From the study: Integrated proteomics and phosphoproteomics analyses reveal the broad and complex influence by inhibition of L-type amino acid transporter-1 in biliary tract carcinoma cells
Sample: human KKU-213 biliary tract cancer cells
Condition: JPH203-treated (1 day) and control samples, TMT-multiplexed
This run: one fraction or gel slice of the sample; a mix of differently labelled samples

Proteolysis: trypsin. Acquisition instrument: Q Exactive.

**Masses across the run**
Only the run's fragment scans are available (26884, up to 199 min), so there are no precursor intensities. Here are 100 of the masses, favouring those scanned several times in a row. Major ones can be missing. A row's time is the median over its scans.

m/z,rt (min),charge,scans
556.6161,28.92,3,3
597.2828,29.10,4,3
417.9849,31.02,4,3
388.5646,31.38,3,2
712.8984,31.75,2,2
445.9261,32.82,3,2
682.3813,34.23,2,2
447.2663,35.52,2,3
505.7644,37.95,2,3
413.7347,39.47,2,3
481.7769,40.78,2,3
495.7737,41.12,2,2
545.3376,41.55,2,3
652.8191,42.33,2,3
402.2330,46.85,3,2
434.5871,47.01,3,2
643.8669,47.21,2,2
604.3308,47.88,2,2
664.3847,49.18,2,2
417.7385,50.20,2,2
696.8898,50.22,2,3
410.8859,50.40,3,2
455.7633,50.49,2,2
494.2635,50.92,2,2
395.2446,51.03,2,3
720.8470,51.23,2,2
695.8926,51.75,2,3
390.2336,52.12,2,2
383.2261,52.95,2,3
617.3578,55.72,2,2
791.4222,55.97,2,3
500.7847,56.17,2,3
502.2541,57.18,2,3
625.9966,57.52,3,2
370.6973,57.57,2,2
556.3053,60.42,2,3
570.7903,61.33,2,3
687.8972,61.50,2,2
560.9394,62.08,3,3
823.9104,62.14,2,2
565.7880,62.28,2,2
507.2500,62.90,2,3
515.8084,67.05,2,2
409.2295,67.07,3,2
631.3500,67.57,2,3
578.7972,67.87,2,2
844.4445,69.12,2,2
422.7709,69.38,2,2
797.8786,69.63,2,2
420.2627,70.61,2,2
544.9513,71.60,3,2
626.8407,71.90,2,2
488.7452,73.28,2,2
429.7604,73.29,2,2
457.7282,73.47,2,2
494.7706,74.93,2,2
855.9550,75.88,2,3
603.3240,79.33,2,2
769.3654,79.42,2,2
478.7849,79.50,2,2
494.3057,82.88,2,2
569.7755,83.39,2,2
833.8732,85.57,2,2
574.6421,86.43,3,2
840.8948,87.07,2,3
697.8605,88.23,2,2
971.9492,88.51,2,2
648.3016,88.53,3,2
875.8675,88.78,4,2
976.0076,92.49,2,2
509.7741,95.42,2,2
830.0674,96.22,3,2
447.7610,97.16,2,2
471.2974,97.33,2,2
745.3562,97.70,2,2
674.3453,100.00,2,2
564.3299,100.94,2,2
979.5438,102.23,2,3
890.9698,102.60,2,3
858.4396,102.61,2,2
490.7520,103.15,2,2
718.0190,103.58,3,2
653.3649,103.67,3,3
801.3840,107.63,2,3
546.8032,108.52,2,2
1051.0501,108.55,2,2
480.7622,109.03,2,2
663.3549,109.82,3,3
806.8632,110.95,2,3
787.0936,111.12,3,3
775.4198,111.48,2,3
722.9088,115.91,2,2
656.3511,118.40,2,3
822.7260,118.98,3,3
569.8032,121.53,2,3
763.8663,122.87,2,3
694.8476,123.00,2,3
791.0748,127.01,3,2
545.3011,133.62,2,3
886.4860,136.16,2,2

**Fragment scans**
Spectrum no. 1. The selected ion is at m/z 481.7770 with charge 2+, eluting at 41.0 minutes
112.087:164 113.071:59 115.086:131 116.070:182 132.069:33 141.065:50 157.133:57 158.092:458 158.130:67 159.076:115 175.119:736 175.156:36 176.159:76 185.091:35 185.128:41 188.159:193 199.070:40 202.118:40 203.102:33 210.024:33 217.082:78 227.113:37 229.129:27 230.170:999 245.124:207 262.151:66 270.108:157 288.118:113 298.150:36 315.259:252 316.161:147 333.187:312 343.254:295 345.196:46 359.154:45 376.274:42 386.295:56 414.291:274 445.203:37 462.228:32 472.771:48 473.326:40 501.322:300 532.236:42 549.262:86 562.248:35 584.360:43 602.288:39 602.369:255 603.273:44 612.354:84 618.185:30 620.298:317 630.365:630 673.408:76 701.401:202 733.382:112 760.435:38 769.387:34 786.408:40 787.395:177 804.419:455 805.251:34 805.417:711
Peaks accounted for: immonium R-17 = 112.087; int AS-18 = 141.065; y(1)-17 = 158.092; int AS = 159.076; y(1) = 175.119; int SE-18 = 199.070; int SE = 217.082; cleaved tag = 230.170; y(2)-17 = 245.124; y(2) = 262.151; int ASE-18 = 270.108; int ASE = 288.118; a(1) = 315.259; y(3)-17 = 316.161; y(3) = 333.187; b(1) = 343.254; int ASEA = 359.154; a(2) = 386.295; b(2) = 414.291; y(4)-17 = 445.203; y(4) = 462.228; precursor-18^2 = 472.771; a(3) = 473.326; b(3) = 501.322; y(5)-17 = 532.236; y(5) = 549.262; y(6)-18 = 602.288; a(4) = 602.369; y(6)-17 = 603.273; b(4)-18 = 612.354; y(6) = 620.298; b(4) = 630.365; a(5) = 673.408; b(5) = 701.401
Assignment: (+229.16)-IASEASR 0.99
From: Histone H2B type 1-L (H2BC13, Q99880) (or a close relative)

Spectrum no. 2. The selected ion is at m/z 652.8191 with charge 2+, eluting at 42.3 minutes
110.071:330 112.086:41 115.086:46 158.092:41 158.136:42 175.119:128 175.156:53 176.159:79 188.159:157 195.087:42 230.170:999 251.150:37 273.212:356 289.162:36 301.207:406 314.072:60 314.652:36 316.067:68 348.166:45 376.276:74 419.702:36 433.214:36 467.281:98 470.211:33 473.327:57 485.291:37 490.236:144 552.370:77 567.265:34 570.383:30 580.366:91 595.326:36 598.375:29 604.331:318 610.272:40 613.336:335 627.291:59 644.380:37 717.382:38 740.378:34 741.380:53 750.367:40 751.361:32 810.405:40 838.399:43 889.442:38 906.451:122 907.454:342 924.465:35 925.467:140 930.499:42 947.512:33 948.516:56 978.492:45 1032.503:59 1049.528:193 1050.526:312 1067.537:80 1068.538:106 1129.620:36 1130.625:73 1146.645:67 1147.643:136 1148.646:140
Peaks accounted for: immonium H = 110.071; immonium R-17 = 112.086; y(1)-17 = 158.092; y(1) = 175.119; cleaved tag = 230.170; a(1) = 273.212; y(3) = 289.162; b(1) = 301.207; y(5) = 433.214; b(3)-98 = 467.281; y(6) = 490.236; b(4)-98 = 580.366; y(7)-17 = 610.272; y(7) = 627.291; y(8) = 740.378; y(10)-98 = 906.451
Assignment: (+229.16)-APS(+79.97)IHGGSGGR 0.99
From: Keratin, type I cytoskeletal 19 (KRT19, P08727) (or a close relative)

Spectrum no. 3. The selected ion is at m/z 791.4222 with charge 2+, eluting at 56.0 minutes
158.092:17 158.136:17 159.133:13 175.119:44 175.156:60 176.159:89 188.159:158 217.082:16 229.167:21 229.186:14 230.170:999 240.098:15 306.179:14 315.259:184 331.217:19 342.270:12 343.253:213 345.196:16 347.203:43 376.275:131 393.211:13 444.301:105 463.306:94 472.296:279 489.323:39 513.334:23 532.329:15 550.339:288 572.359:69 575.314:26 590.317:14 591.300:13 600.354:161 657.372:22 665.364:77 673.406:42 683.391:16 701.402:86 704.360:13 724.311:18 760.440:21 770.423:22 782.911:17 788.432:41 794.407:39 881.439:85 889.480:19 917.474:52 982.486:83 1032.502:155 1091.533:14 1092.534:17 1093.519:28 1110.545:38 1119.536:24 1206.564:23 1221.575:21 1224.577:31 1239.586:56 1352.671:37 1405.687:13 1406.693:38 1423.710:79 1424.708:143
Peaks accounted for: int SE = 217.082; cleaved tag = 230.170; a(1) = 315.259; b(1) = 343.253; y(1) = 376.275; a(2) = 444.301; y(2) = 463.306; b(2) = 472.296; y(3)-18 = 532.329; y(3) = 550.339; a(3) = 572.359; b(3) = 600.354; y(4) = 665.364; a(4) = 673.406; b(4)-18 = 683.391; b(4) = 701.402; a(5) = 760.440; b(5)-18 = 770.423; precursor-17^2 = 782.911; b(5) = 788.432; y(5) = 794.407; y(6) = 881.439; a(6) = 889.480; b(6) = 917.474; y(7) = 982.486; b(7) = 1032.502; a(8) = 1091.533; y(8)-18 = 1092.534; y(8)-17 = 1093.519; y(8) = 1110.545; b(8) = 1119.536; b(9) = 1206.564; y(9)-18 = 1221.575; y(9) = 1239.586
Assignment: (+229.16)-LEQTSEDSSK(+229.16) 0.99
From: 5'-nucleotidase (NT5E, P21589)

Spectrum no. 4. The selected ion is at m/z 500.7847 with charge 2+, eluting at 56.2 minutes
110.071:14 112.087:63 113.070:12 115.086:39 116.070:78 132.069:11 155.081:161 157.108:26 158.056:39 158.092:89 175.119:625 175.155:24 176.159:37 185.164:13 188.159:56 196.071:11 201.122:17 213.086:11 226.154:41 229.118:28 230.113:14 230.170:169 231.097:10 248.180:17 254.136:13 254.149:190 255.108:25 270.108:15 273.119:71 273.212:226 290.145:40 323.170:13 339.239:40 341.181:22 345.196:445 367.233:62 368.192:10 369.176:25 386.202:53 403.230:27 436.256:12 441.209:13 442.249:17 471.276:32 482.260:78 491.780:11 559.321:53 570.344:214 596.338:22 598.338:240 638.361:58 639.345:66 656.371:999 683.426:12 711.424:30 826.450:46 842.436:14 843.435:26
Peaks accounted for: immonium R-17 = 112.087; int PG = 155.081; y(1)-18 = 157.108; y(1)-17 = 158.092; y(1) = 175.119; int LD-28 = 201.122; int LD = 229.118; cleaved tag = 230.170; int PGV = 254.149; y(2)-17 = 273.119; y(2) = 290.145; b(1) = 345.196; int PGVL = 367.233; y(3)-17 = 386.202; y(3) = 403.230; b(2) = 442.249; a(3) = 471.276; int PGVLD = 482.260; precursor-18^2 = 491.780; y(5) = 559.321; a(4) = 570.344; b(4) = 598.338; y(6)-18 = 638.361; y(6)-17 = 639.345; y(6) = 656.371; a(5) = 683.426; b(5) = 711.424; b(6) = 826.450
Assignment: (+229.16)-DPGVLDR 0.98
From: Protein S100-A11 (S100A11, P31949)

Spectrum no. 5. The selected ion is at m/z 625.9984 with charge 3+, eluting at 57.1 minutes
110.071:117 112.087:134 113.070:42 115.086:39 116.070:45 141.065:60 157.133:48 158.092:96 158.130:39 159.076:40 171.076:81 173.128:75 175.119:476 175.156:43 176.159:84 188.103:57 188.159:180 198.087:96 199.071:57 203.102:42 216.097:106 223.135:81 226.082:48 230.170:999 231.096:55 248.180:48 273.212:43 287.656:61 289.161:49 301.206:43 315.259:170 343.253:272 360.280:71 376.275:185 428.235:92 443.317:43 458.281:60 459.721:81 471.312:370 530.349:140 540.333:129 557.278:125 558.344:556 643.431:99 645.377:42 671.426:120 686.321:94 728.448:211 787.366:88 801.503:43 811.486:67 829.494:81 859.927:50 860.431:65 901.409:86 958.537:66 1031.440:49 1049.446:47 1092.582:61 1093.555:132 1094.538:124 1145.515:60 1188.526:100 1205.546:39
Peaks accounted for: immonium R-17 = 112.087; int GT-18 = 141.065; y(1)-17 = 158.092; int GT = 159.076; y(1) = 175.119; int QS-28 = 188.103; int QS-18 = 198.087; int TE-28 = 203.102; int QS = 216.097; y(3)^2 = 223.135; cleaved tag = 230.170; int TE = 231.096; y(4)^2 = 287.656; a(1) = 315.259; b(1) = 343.253; y(3)-17 = 428.235; a(2) = 443.317; y(7)^2 = 459.721; b(2) = 471.312; a(3) = 530.349; b(3)-18 = 540.333; y(4)-17 = 557.278; b(3) = 558.344; a(4) = 643.431; b(4) = 671.426; y(5)-17 = 686.321; b(5) = 728.448; y(6)-17 = 787.366; a(6) = 801.503; b(6)-18 = 811.486; b(6) = 829.494; y(7)-17 = 901.409; b(7) = 958.537; y(10)-17 = 1188.526; y(10) = 1205.546
Assignment: (+229.16)-LQSIGTENTEENRR 0.99
From: Fructose-bisphosphate aldolase A (ALDOA, P04075)

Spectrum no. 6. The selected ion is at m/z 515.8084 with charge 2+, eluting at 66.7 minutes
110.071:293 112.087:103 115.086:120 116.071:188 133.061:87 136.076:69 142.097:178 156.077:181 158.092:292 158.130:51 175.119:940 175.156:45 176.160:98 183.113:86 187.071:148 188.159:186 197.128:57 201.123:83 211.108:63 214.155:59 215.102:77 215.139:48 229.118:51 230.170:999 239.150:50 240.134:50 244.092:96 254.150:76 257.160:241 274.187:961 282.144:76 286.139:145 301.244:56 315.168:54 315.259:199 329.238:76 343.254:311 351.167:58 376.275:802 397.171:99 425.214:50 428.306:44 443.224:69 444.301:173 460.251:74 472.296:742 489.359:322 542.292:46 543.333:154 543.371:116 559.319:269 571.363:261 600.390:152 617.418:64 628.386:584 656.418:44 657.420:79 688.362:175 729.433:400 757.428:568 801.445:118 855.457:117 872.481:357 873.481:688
Peaks accounted for: immonium R-17 = 112.087; y(1)-17 = 158.092; y(1) = 175.119; int GE = 187.071; int EV-28 = 201.123; int EV-18 = 211.108; int EV = 229.118; cleaved tag = 230.170; y(2)-17 = 257.160; y(2) = 274.187; int EVG = 286.139; a(1) = 315.259; b(1) = 343.254; y(4)-17 = 443.224; a(2) = 444.301; y(4) = 460.251; b(2) = 472.296; y(5)-17 = 542.292; a(3) = 543.371; y(5) = 559.319; b(3) = 571.363; a(4) = 600.390; b(4) = 628.386; y(6) = 688.362; a(5) = 729.433; b(5) = 757.428
Assignment: (+229.16)-LEVGEVR 0.99
From: GTPase-activating protein and VPS9 domain-containing protein 1 (GAPVD1, Q14C86)

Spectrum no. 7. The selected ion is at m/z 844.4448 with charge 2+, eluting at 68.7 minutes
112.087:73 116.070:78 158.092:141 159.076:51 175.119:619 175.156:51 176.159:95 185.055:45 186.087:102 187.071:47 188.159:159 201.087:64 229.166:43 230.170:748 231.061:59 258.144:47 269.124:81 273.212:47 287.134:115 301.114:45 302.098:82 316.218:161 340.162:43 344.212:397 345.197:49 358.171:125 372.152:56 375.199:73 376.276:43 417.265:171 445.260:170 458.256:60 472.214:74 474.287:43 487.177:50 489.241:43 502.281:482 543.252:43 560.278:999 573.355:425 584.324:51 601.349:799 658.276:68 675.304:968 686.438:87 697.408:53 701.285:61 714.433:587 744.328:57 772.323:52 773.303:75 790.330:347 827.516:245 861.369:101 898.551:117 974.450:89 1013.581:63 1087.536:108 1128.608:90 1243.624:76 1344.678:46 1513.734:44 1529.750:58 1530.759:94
Peaks accounted for: immonium R-17 = 112.087; y(1)-17 = 158.092; int TG = 159.076; y(1) = 175.119; int AN = 186.087; int AN(+0.98) = 187.071; int AE = 201.087; cleaved tag = 230.170; int N(+0.98)D = 231.061; int TGV = 258.144; y(2)-17 = 287.134; int DAN = 301.114; int AN(+0.98)D = 302.098; a(1) = 316.218; b(1) = 344.212; y(3)-17 = 358.171; int DANA = 372.152; y(3) = 375.199; a(2) = 417.265; b(2) = 445.260; y(4)-17 = 472.214; a(3) = 474.287; y(4) = 489.241; b(3) = 502.281; y(5)-17 = 543.252; y(5) = 560.278; a(4) = 573.355; b(4)-17 = 584.324; b(4) = 601.349; y(6)-17 = 658.276; y(6) = 675.304; a(5) = 686.438; b(5)-17 = 697.408; b(5) = 714.433; y(7)-18 = 772.323; y(7)-17 = 773.303; y(7) = 790.330; b(6) = 827.516; y(8) = 861.369; b(7) = 898.551; y(9) = 974.450; b(8) = 1013.581; y(10) = 1087.536; b(9) = 1128.608; y(12) = 1243.624; y(13) = 1344.678
Assignment: (+229.16)-NTGVILAN(+0.98)DANAER 0.99
From: 28S rRNA (cytosine(4447)-C(5))-methyltransferase (NOP2, P46087)

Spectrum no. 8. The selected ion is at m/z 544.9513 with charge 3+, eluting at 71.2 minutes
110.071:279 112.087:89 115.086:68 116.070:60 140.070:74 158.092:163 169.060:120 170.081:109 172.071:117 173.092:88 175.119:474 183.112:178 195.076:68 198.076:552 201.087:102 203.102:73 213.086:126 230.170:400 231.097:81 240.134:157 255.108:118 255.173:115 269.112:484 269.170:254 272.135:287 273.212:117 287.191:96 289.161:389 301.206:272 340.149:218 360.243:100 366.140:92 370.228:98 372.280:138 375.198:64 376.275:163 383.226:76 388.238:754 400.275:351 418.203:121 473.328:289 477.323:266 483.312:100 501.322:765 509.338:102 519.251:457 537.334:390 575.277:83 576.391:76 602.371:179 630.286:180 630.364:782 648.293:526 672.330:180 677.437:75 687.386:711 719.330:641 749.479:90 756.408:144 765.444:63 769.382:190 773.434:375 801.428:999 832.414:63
Peaks accounted for: immonium R-17 = 112.087; y(1)-17 = 158.092; int GN = 172.071; int AE-28 = 173.092; y(1) = 175.119; int AE = 201.087; int ET-28 = 203.102; int ET-18 = 213.086; cleaved tag = 230.170; int ET = 231.097; y(2)-17 = 272.135; a(1) = 273.212; y(2) = 289.161; b(1) = 301.206; a(2) = 360.243; b(2)-18 = 370.228; b(2) = 388.238; y(3) = 418.203; a(3) = 473.328; b(3)-18 = 483.312; b(3) = 501.322; y(4) = 519.251; a(4) = 602.371; y(5)-18 = 630.286; b(4) = 630.364; y(5) = 648.293; b(5) = 687.386; y(6) = 719.330; a(6) = 773.434; b(6) = 801.428; y(7) = 832.414
Assignment: (+229.16)-ASLEGNLAETENR 0.99
From: Keratin, type I cytoskeletal 17 (KRT17, Q04695) (or a close relative), a common contaminant
Another precursor seems to contribute: (+229.16)-GIHVEVPPAEAER (3+), giving y(3) = 375.198; b(2) = 400.275; b(3) = 537.334; y(5) = 575.277; y(6) = 672.330; b(5) = 765.444; y(7) = 769.382

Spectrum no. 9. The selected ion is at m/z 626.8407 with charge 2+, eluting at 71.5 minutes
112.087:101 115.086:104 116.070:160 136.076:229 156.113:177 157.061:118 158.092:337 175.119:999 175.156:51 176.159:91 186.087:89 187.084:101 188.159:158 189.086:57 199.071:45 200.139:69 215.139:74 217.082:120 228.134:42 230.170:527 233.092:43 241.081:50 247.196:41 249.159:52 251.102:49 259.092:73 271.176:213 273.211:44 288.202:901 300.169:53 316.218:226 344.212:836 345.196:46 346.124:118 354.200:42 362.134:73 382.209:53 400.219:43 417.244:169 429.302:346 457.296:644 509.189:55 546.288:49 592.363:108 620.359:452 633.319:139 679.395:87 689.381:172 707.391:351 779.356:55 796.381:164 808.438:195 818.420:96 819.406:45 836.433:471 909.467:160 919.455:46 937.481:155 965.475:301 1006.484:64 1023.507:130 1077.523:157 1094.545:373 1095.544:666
Peaks accounted for: immonium R-17 = 112.087; immonium Y = 136.076; y(1)-17 = 158.092; y(1) = 175.119; int SE-28 = 189.086; int SE-18 = 199.071; int SE = 217.082; cleaved tag = 230.170; int YS-18 = 233.092; int EE-18 = 241.081; int YS = 251.102; int EE = 259.092; y(2)-17 = 271.176; y(2) = 288.202; a(1) = 316.218; b(1) = 344.212; int SEE = 346.124; y(3)-17 = 400.219; y(3) = 417.244; a(2) = 429.302; b(2) = 457.296; int YSEE = 509.189; y(4) = 546.288; a(3) = 592.363; b(3) = 620.359; y(5) = 633.319; a(4) = 679.395; b(4)-18 = 689.381; b(4) = 707.391; y(6)-17 = 779.356; y(6) = 796.381; a(5) = 808.438; b(5)-18 = 818.420; b(5)-17 = 819.406; b(5) = 836.433; y(7) = 909.467; a(6) = 937.481; b(6) = 965.475
Assignment: (+229.16)-NIYSEELR 0.99
From: Prelamin-A/C (LMNA, P02545)

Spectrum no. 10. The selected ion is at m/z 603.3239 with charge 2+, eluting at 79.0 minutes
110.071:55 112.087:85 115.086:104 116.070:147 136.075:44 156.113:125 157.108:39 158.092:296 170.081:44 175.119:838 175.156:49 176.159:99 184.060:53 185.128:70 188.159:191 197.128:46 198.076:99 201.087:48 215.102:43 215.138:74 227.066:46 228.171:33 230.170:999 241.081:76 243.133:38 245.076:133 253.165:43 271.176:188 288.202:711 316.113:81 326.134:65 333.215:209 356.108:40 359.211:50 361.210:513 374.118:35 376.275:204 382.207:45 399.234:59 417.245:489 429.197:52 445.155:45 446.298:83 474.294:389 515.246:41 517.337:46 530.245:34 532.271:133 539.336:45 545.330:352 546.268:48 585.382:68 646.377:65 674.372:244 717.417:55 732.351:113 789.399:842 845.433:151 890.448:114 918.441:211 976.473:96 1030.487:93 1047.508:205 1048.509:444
Peaks accounted for: immonium R-17 = 112.087; y(1)-18 = 157.108; y(1)-17 = 158.092; y(1) = 175.119; int LA = 185.128; int AE = 201.087; int EL-28 = 215.138; int ED-18 = 227.066; cleaved tag = 230.170; int EL = 243.133; int ED = 245.076; y(2)-17 = 271.176; y(2) = 288.202; int AED = 316.113; a(1) = 333.215; int EDE-18 = 356.108; b(1) = 361.210; int EDE = 374.118; y(3)-18 = 399.234; y(3) = 417.245; int LAED = 429.197; int AEDE = 445.155; a(2) = 446.298; b(2) = 474.294; y(4)-17 = 515.246; a(3) = 517.337; y(4) = 532.271; b(3) = 545.330; a(4) = 646.377; b(4) = 674.372; y(6) = 732.351; b(5) = 789.399; y(7) = 845.433; a(6) = 890.448; b(6) = 918.441
Assignment: (+229.16)-MLAEDELR 0.99
From: ADP-ribosylation factor 1 (ARF1, P84077) (or a close relative)

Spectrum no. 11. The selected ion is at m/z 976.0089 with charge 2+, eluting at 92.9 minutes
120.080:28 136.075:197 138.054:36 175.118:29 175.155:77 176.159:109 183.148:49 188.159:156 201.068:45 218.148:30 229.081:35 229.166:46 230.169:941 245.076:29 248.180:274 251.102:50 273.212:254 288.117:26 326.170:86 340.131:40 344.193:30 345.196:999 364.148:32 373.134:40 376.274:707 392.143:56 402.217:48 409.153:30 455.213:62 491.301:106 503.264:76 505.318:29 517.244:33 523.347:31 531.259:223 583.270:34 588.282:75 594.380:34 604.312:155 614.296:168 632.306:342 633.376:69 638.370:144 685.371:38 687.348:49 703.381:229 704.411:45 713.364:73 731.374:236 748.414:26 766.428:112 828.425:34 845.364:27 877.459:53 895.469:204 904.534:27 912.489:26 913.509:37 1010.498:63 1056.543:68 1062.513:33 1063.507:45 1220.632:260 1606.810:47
Peaks accounted for: immonium F = 120.080; cleaved tag = 230.169; int DE = 245.076; int GET = 288.117; int PID = 326.170; b(1) = 345.196; int DEQ = 373.134; y(1) = 376.274; b(2) = 402.217; int PIDE = 455.213; y(2) = 491.301; a(3) = 503.264; b(3) = 531.259; int PIDEQ = 583.270; a(4) = 604.312; b(4)-18 = 614.296; b(4) = 632.306; y(3) = 638.370; a(5) = 703.381; b(5)-18 = 713.364; b(5) = 731.374; y(4)-18 = 748.414; y(4) = 766.428; b(6) = 828.425; y(5)-18 = 877.459; y(5) = 895.469; y(6) = 1010.498; b(8) = 1056.543; y(8) = 1220.632; y(12) = 1606.810
Assignment: (+229.16)-N(+0.98)GETVPIDEQFDK(+229.16) 0.99
From: Kinesin-1 heavy chain (KIF5B, P33176)

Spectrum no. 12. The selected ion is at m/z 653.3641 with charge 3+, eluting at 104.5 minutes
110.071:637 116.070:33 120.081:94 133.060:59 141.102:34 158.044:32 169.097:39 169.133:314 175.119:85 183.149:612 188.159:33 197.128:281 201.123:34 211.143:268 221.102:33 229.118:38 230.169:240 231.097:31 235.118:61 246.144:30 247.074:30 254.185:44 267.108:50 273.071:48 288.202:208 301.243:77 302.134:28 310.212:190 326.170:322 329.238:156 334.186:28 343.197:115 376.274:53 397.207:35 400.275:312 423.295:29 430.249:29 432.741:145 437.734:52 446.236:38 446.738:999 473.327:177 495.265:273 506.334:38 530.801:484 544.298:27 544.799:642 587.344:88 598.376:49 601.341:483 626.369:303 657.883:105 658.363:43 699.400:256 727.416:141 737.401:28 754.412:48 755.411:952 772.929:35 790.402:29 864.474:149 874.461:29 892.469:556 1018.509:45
Peaks accounted for: immonium H = 110.071; y(1) = 133.060; int AP-28 = 141.102; int AP = 169.097; int PV-28 = 169.133; int PL-28 = 183.149; int PV = 197.128; int PL = 211.143; y(2)-17 = 229.118; cleaved tag = 230.169; int TE = 231.097; int HP = 235.118; y(2) = 246.144; int EH = 267.108; a(1) = 301.243; int TEA = 302.134; int PVL = 310.212; y(3)-17 = 326.170; b(1) = 329.238; int HPV = 334.186; y(3) = 343.197; y(4)-17 = 397.207; b(2) = 400.275; int PVLL = 423.295; b(6)-18^2 = 437.734; b(6)^2 = 446.738; b(7)^2 = 495.265; b(8)^2 = 544.799; a(4) = 598.376; b(9)^2 = 601.341; b(4) = 626.369; b(10)^2 = 657.883; b(11)-18^2 = 699.400; a(5) = 727.416; b(5)-18 = 737.401; b(5) = 755.411; b(12)^2 = 772.929; a(6) = 864.474; b(6)-18 = 874.461; b(6) = 892.469
Assignment: (+229.16)-VAPEEHPVLLTEAPLN 0.99
From: Actin, cytoplasmic 2 (ACTG1, P63261) (or a close relative)

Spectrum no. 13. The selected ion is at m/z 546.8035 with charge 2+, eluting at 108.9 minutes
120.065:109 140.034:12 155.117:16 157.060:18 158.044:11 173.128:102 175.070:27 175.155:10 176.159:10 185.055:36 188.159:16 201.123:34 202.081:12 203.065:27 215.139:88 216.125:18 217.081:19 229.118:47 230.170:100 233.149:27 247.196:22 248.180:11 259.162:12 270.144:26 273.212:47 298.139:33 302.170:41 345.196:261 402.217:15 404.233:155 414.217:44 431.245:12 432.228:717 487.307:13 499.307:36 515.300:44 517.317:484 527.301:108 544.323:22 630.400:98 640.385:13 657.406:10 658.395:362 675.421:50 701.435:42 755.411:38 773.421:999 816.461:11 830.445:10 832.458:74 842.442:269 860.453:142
Peaks accounted for: y(1) = 120.065; int SL-28 = 173.128; int DS-28 = 175.070; int DS-18 = 185.055; int SL = 201.123; int DS = 203.065; y(2)-18 = 215.139; int ID = 229.118; cleaved tag = 230.170; y(2) = 233.149; y(3)-18 = 302.170; b(1) = 345.196; a(2) = 404.233; b(2)-18 = 414.217; b(2) = 432.228; a(3) = 517.317; b(3)-18 = 527.301; a(4) = 630.400; b(4)-18 = 640.385; b(4) = 658.395; b(5)-18 = 755.411; b(5) = 773.421; a(6) = 832.458; b(6)-18 = 842.442; b(6) = 860.453
Assignment: (+229.16)-DSLIDSLT 0.99
From: Eukaryotic translation initiation factor 6 (EIF6, P56537)

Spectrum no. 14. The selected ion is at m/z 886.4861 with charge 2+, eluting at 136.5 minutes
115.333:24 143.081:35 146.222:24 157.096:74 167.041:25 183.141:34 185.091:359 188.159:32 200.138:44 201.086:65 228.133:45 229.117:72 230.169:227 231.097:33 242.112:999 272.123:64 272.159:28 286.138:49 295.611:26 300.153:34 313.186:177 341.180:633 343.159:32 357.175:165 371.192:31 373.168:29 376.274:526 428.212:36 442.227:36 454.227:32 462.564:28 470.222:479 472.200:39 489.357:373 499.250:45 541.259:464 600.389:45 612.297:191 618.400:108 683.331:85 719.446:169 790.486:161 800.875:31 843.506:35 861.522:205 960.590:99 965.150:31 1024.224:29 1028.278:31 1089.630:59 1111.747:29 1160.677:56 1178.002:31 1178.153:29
Peaks accounted for: int AA = 143.081; a(2) = 157.096; b(2) = 185.091; int EA = 201.086; int AGV = 228.133; int VE = 229.117; cleaved tag = 230.169; int TE = 231.097; b(3) = 242.112; int EAA = 272.123; int GVE = 286.138; int VEA = 300.153; a(4) = 313.186; b(4) = 341.180; int EAAA = 343.159; int AGVE = 357.175; int VEAA = 371.192; int AATE = 373.168; y(1) = 376.274; a(5) = 442.227; b(5) = 470.222; y(2) = 489.357; b(6) = 541.259; y(3)-18 = 600.389; b(7) = 612.297; y(3) = 618.400; b(8) = 683.331; y(4) = 719.446; y(5) = 790.486; y(6)-18 = 843.506; y(6) = 861.522; y(7) = 960.590; y(8) = 1089.630; y(9) = 1160.677
Assignment: (+42.01)-AAGVEAAAEVAATEIK(+229.16) 0.99
From: Heterogeneous nuclear ribonucleoprotein M (HNRNPM, P52272)

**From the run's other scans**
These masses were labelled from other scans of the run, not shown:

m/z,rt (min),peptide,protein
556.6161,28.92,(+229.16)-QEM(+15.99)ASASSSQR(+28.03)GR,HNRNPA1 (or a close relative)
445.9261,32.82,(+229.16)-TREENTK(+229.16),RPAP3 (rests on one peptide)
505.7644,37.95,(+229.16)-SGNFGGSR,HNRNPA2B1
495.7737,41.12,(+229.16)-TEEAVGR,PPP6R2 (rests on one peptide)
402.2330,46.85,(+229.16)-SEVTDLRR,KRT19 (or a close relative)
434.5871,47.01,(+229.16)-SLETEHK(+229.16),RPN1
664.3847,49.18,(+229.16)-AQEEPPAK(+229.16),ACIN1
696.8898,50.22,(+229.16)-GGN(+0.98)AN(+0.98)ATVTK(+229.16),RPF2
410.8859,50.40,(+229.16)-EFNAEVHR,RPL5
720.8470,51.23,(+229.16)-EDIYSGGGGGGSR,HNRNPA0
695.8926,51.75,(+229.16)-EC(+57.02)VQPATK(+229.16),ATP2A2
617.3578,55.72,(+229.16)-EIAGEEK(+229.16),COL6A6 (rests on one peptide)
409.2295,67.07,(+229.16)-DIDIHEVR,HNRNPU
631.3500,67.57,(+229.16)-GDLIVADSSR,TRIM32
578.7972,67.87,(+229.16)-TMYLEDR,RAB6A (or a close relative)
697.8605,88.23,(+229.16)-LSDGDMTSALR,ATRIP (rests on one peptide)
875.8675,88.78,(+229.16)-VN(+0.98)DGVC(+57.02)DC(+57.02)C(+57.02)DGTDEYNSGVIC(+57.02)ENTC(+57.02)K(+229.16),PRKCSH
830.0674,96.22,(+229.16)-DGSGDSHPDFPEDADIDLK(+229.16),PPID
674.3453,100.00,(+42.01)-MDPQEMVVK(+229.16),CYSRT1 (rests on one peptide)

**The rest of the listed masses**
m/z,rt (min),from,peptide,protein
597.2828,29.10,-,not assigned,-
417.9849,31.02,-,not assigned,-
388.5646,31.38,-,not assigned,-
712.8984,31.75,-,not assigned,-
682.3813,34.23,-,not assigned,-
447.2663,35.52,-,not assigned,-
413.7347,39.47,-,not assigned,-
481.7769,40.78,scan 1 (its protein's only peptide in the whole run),(+229.16)-IASEASR,H2BC13 (or a close relative) (rests on one peptide)
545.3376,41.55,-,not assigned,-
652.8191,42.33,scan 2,(+229.16)-APS(+79.97)IHGGSGGR,KRT19 (or a close relative)
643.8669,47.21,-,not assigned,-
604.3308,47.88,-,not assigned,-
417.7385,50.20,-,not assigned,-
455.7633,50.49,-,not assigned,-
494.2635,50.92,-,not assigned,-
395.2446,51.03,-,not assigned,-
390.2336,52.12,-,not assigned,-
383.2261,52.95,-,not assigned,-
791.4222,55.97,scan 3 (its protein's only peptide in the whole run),(+229.16)-LEQTSEDSSK(+229.16),NT5E (rests on one peptide)
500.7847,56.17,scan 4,(+229.16)-DPGVLDR,S100A11
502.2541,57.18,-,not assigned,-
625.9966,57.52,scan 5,(+229.16)-LQSIGTENTEENRR,ALDOA
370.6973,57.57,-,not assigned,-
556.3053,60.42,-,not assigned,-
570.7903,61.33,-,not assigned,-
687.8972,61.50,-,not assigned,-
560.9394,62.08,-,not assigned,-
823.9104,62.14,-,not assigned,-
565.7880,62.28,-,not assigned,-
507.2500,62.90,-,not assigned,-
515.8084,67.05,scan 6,(+229.16)-LEVGEVR,GAPVD1
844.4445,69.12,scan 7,(+229.16)-NTGVILAN(+0.98)DANAER,NOP2
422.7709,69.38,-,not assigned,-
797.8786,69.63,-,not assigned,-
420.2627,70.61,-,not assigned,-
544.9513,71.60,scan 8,(+229.16)-ASLEGNLAETENR,"KRT17 (or a close relative), a contaminant"
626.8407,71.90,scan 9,(+229.16)-NIYSEELR,LMNA
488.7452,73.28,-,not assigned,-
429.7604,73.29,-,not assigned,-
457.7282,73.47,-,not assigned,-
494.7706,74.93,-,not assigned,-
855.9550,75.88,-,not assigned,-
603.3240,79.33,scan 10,(+229.16)-MLAEDELR,ARF1 (or a close relative)
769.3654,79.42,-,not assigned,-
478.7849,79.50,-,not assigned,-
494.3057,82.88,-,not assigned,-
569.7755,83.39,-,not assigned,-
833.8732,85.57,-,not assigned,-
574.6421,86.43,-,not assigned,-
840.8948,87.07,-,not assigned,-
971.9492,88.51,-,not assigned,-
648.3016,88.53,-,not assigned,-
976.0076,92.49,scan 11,(+229.16)-N(+0.98)GETVPIDEQFDK(+229.16),KIF5B
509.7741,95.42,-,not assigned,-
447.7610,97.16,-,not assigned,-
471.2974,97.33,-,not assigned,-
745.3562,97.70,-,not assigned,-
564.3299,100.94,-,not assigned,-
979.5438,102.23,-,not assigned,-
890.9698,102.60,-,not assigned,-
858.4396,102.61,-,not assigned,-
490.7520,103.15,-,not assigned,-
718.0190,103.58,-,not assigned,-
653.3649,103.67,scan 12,(+229.16)-VAPEEHPVLLTEAPLN,ACTG1 (or a close relative)
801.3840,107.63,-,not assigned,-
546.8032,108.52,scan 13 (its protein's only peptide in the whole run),(+229.16)-DSLIDSLT,EIF6 (rests on one peptide)
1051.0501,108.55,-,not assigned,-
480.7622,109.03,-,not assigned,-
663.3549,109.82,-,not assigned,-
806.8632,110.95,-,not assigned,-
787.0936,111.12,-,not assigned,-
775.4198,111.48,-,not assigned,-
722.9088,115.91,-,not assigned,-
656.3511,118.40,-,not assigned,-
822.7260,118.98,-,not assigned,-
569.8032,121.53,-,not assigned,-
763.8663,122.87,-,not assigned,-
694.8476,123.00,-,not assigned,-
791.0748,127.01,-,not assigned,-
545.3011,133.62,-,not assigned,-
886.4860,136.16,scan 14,(+42.01)-AAGVEAAAEVAATEIK(+229.16),HNRNPM

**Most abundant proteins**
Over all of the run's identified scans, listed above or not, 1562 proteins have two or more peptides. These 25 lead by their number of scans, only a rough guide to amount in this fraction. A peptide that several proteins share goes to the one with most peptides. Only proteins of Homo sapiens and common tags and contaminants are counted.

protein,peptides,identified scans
"Plectin (PLEC, Q15149)",102,175
"Keratin, type I cytoskeletal 19 (KRT19, P08727)",26,93
"Keratin, type II cytoskeletal 7 (KRT7, P08729)",17,66
"Myosin-9 (MYH9, P35579)",39,62
"Prelamin-A/C (LMNA, P02545)",28,62
"Keratin, type I cytoskeletal 17 (KRT17, Q04695), a common contaminant",14,56
"Keratin, type II cytoskeletal 8 (KRT8, P05787)",14,46
"Spectrin alpha chain, non-erythrocytic 1 (SPTAN1, Q13813)",34,45
"Desmoplakin (DSP, P15924)",33,45
"Actin, cytoplasmic 2 (ACTG1, P63261)",9,43
"Neuroblast differentiation-associated protein AHNAK (AHNAK, Q09666)",23,42
"Filamin-A (FLNA, P21333)",27,40
"Spectrin beta chain, non-erythrocytic 1 (SPTBN1, Q01082)",24,40
"Heat shock protein HSP 90-alpha (HSP90AA1, P07900)",16,39
"Keratin, type I cytoskeletal 18 (KRT18, P05783)",13,39
"Lamin-B1 (LMNB1, P20700)",15,36
"Proliferation marker protein Ki-67 (MKI67, P46013)",29,34
"Heterogeneous nuclear ribonucleoprotein M (HNRNPM, P52272)",18,34
"Serine/arginine repetitive matrix protein 2 (SRRM2, Q9UQ35)",24,32
"Stress-70 protein, mitochondrial (HSPA9, P38646)",17,32
"Protein disulfide-isomerase (P4HB, P07237)",9,32
"Nuclear mitotic apparatus protein 1 (NUMA1, Q14980)",24,29
"Ribosome-binding protein 1 (RRBP1, Q9P2E9)",21,29
"Vimentin (VIM, P08670)",12,28
"Myristoylated alanine-rich C-kinase substrate (MARCKS, P29966)",11,28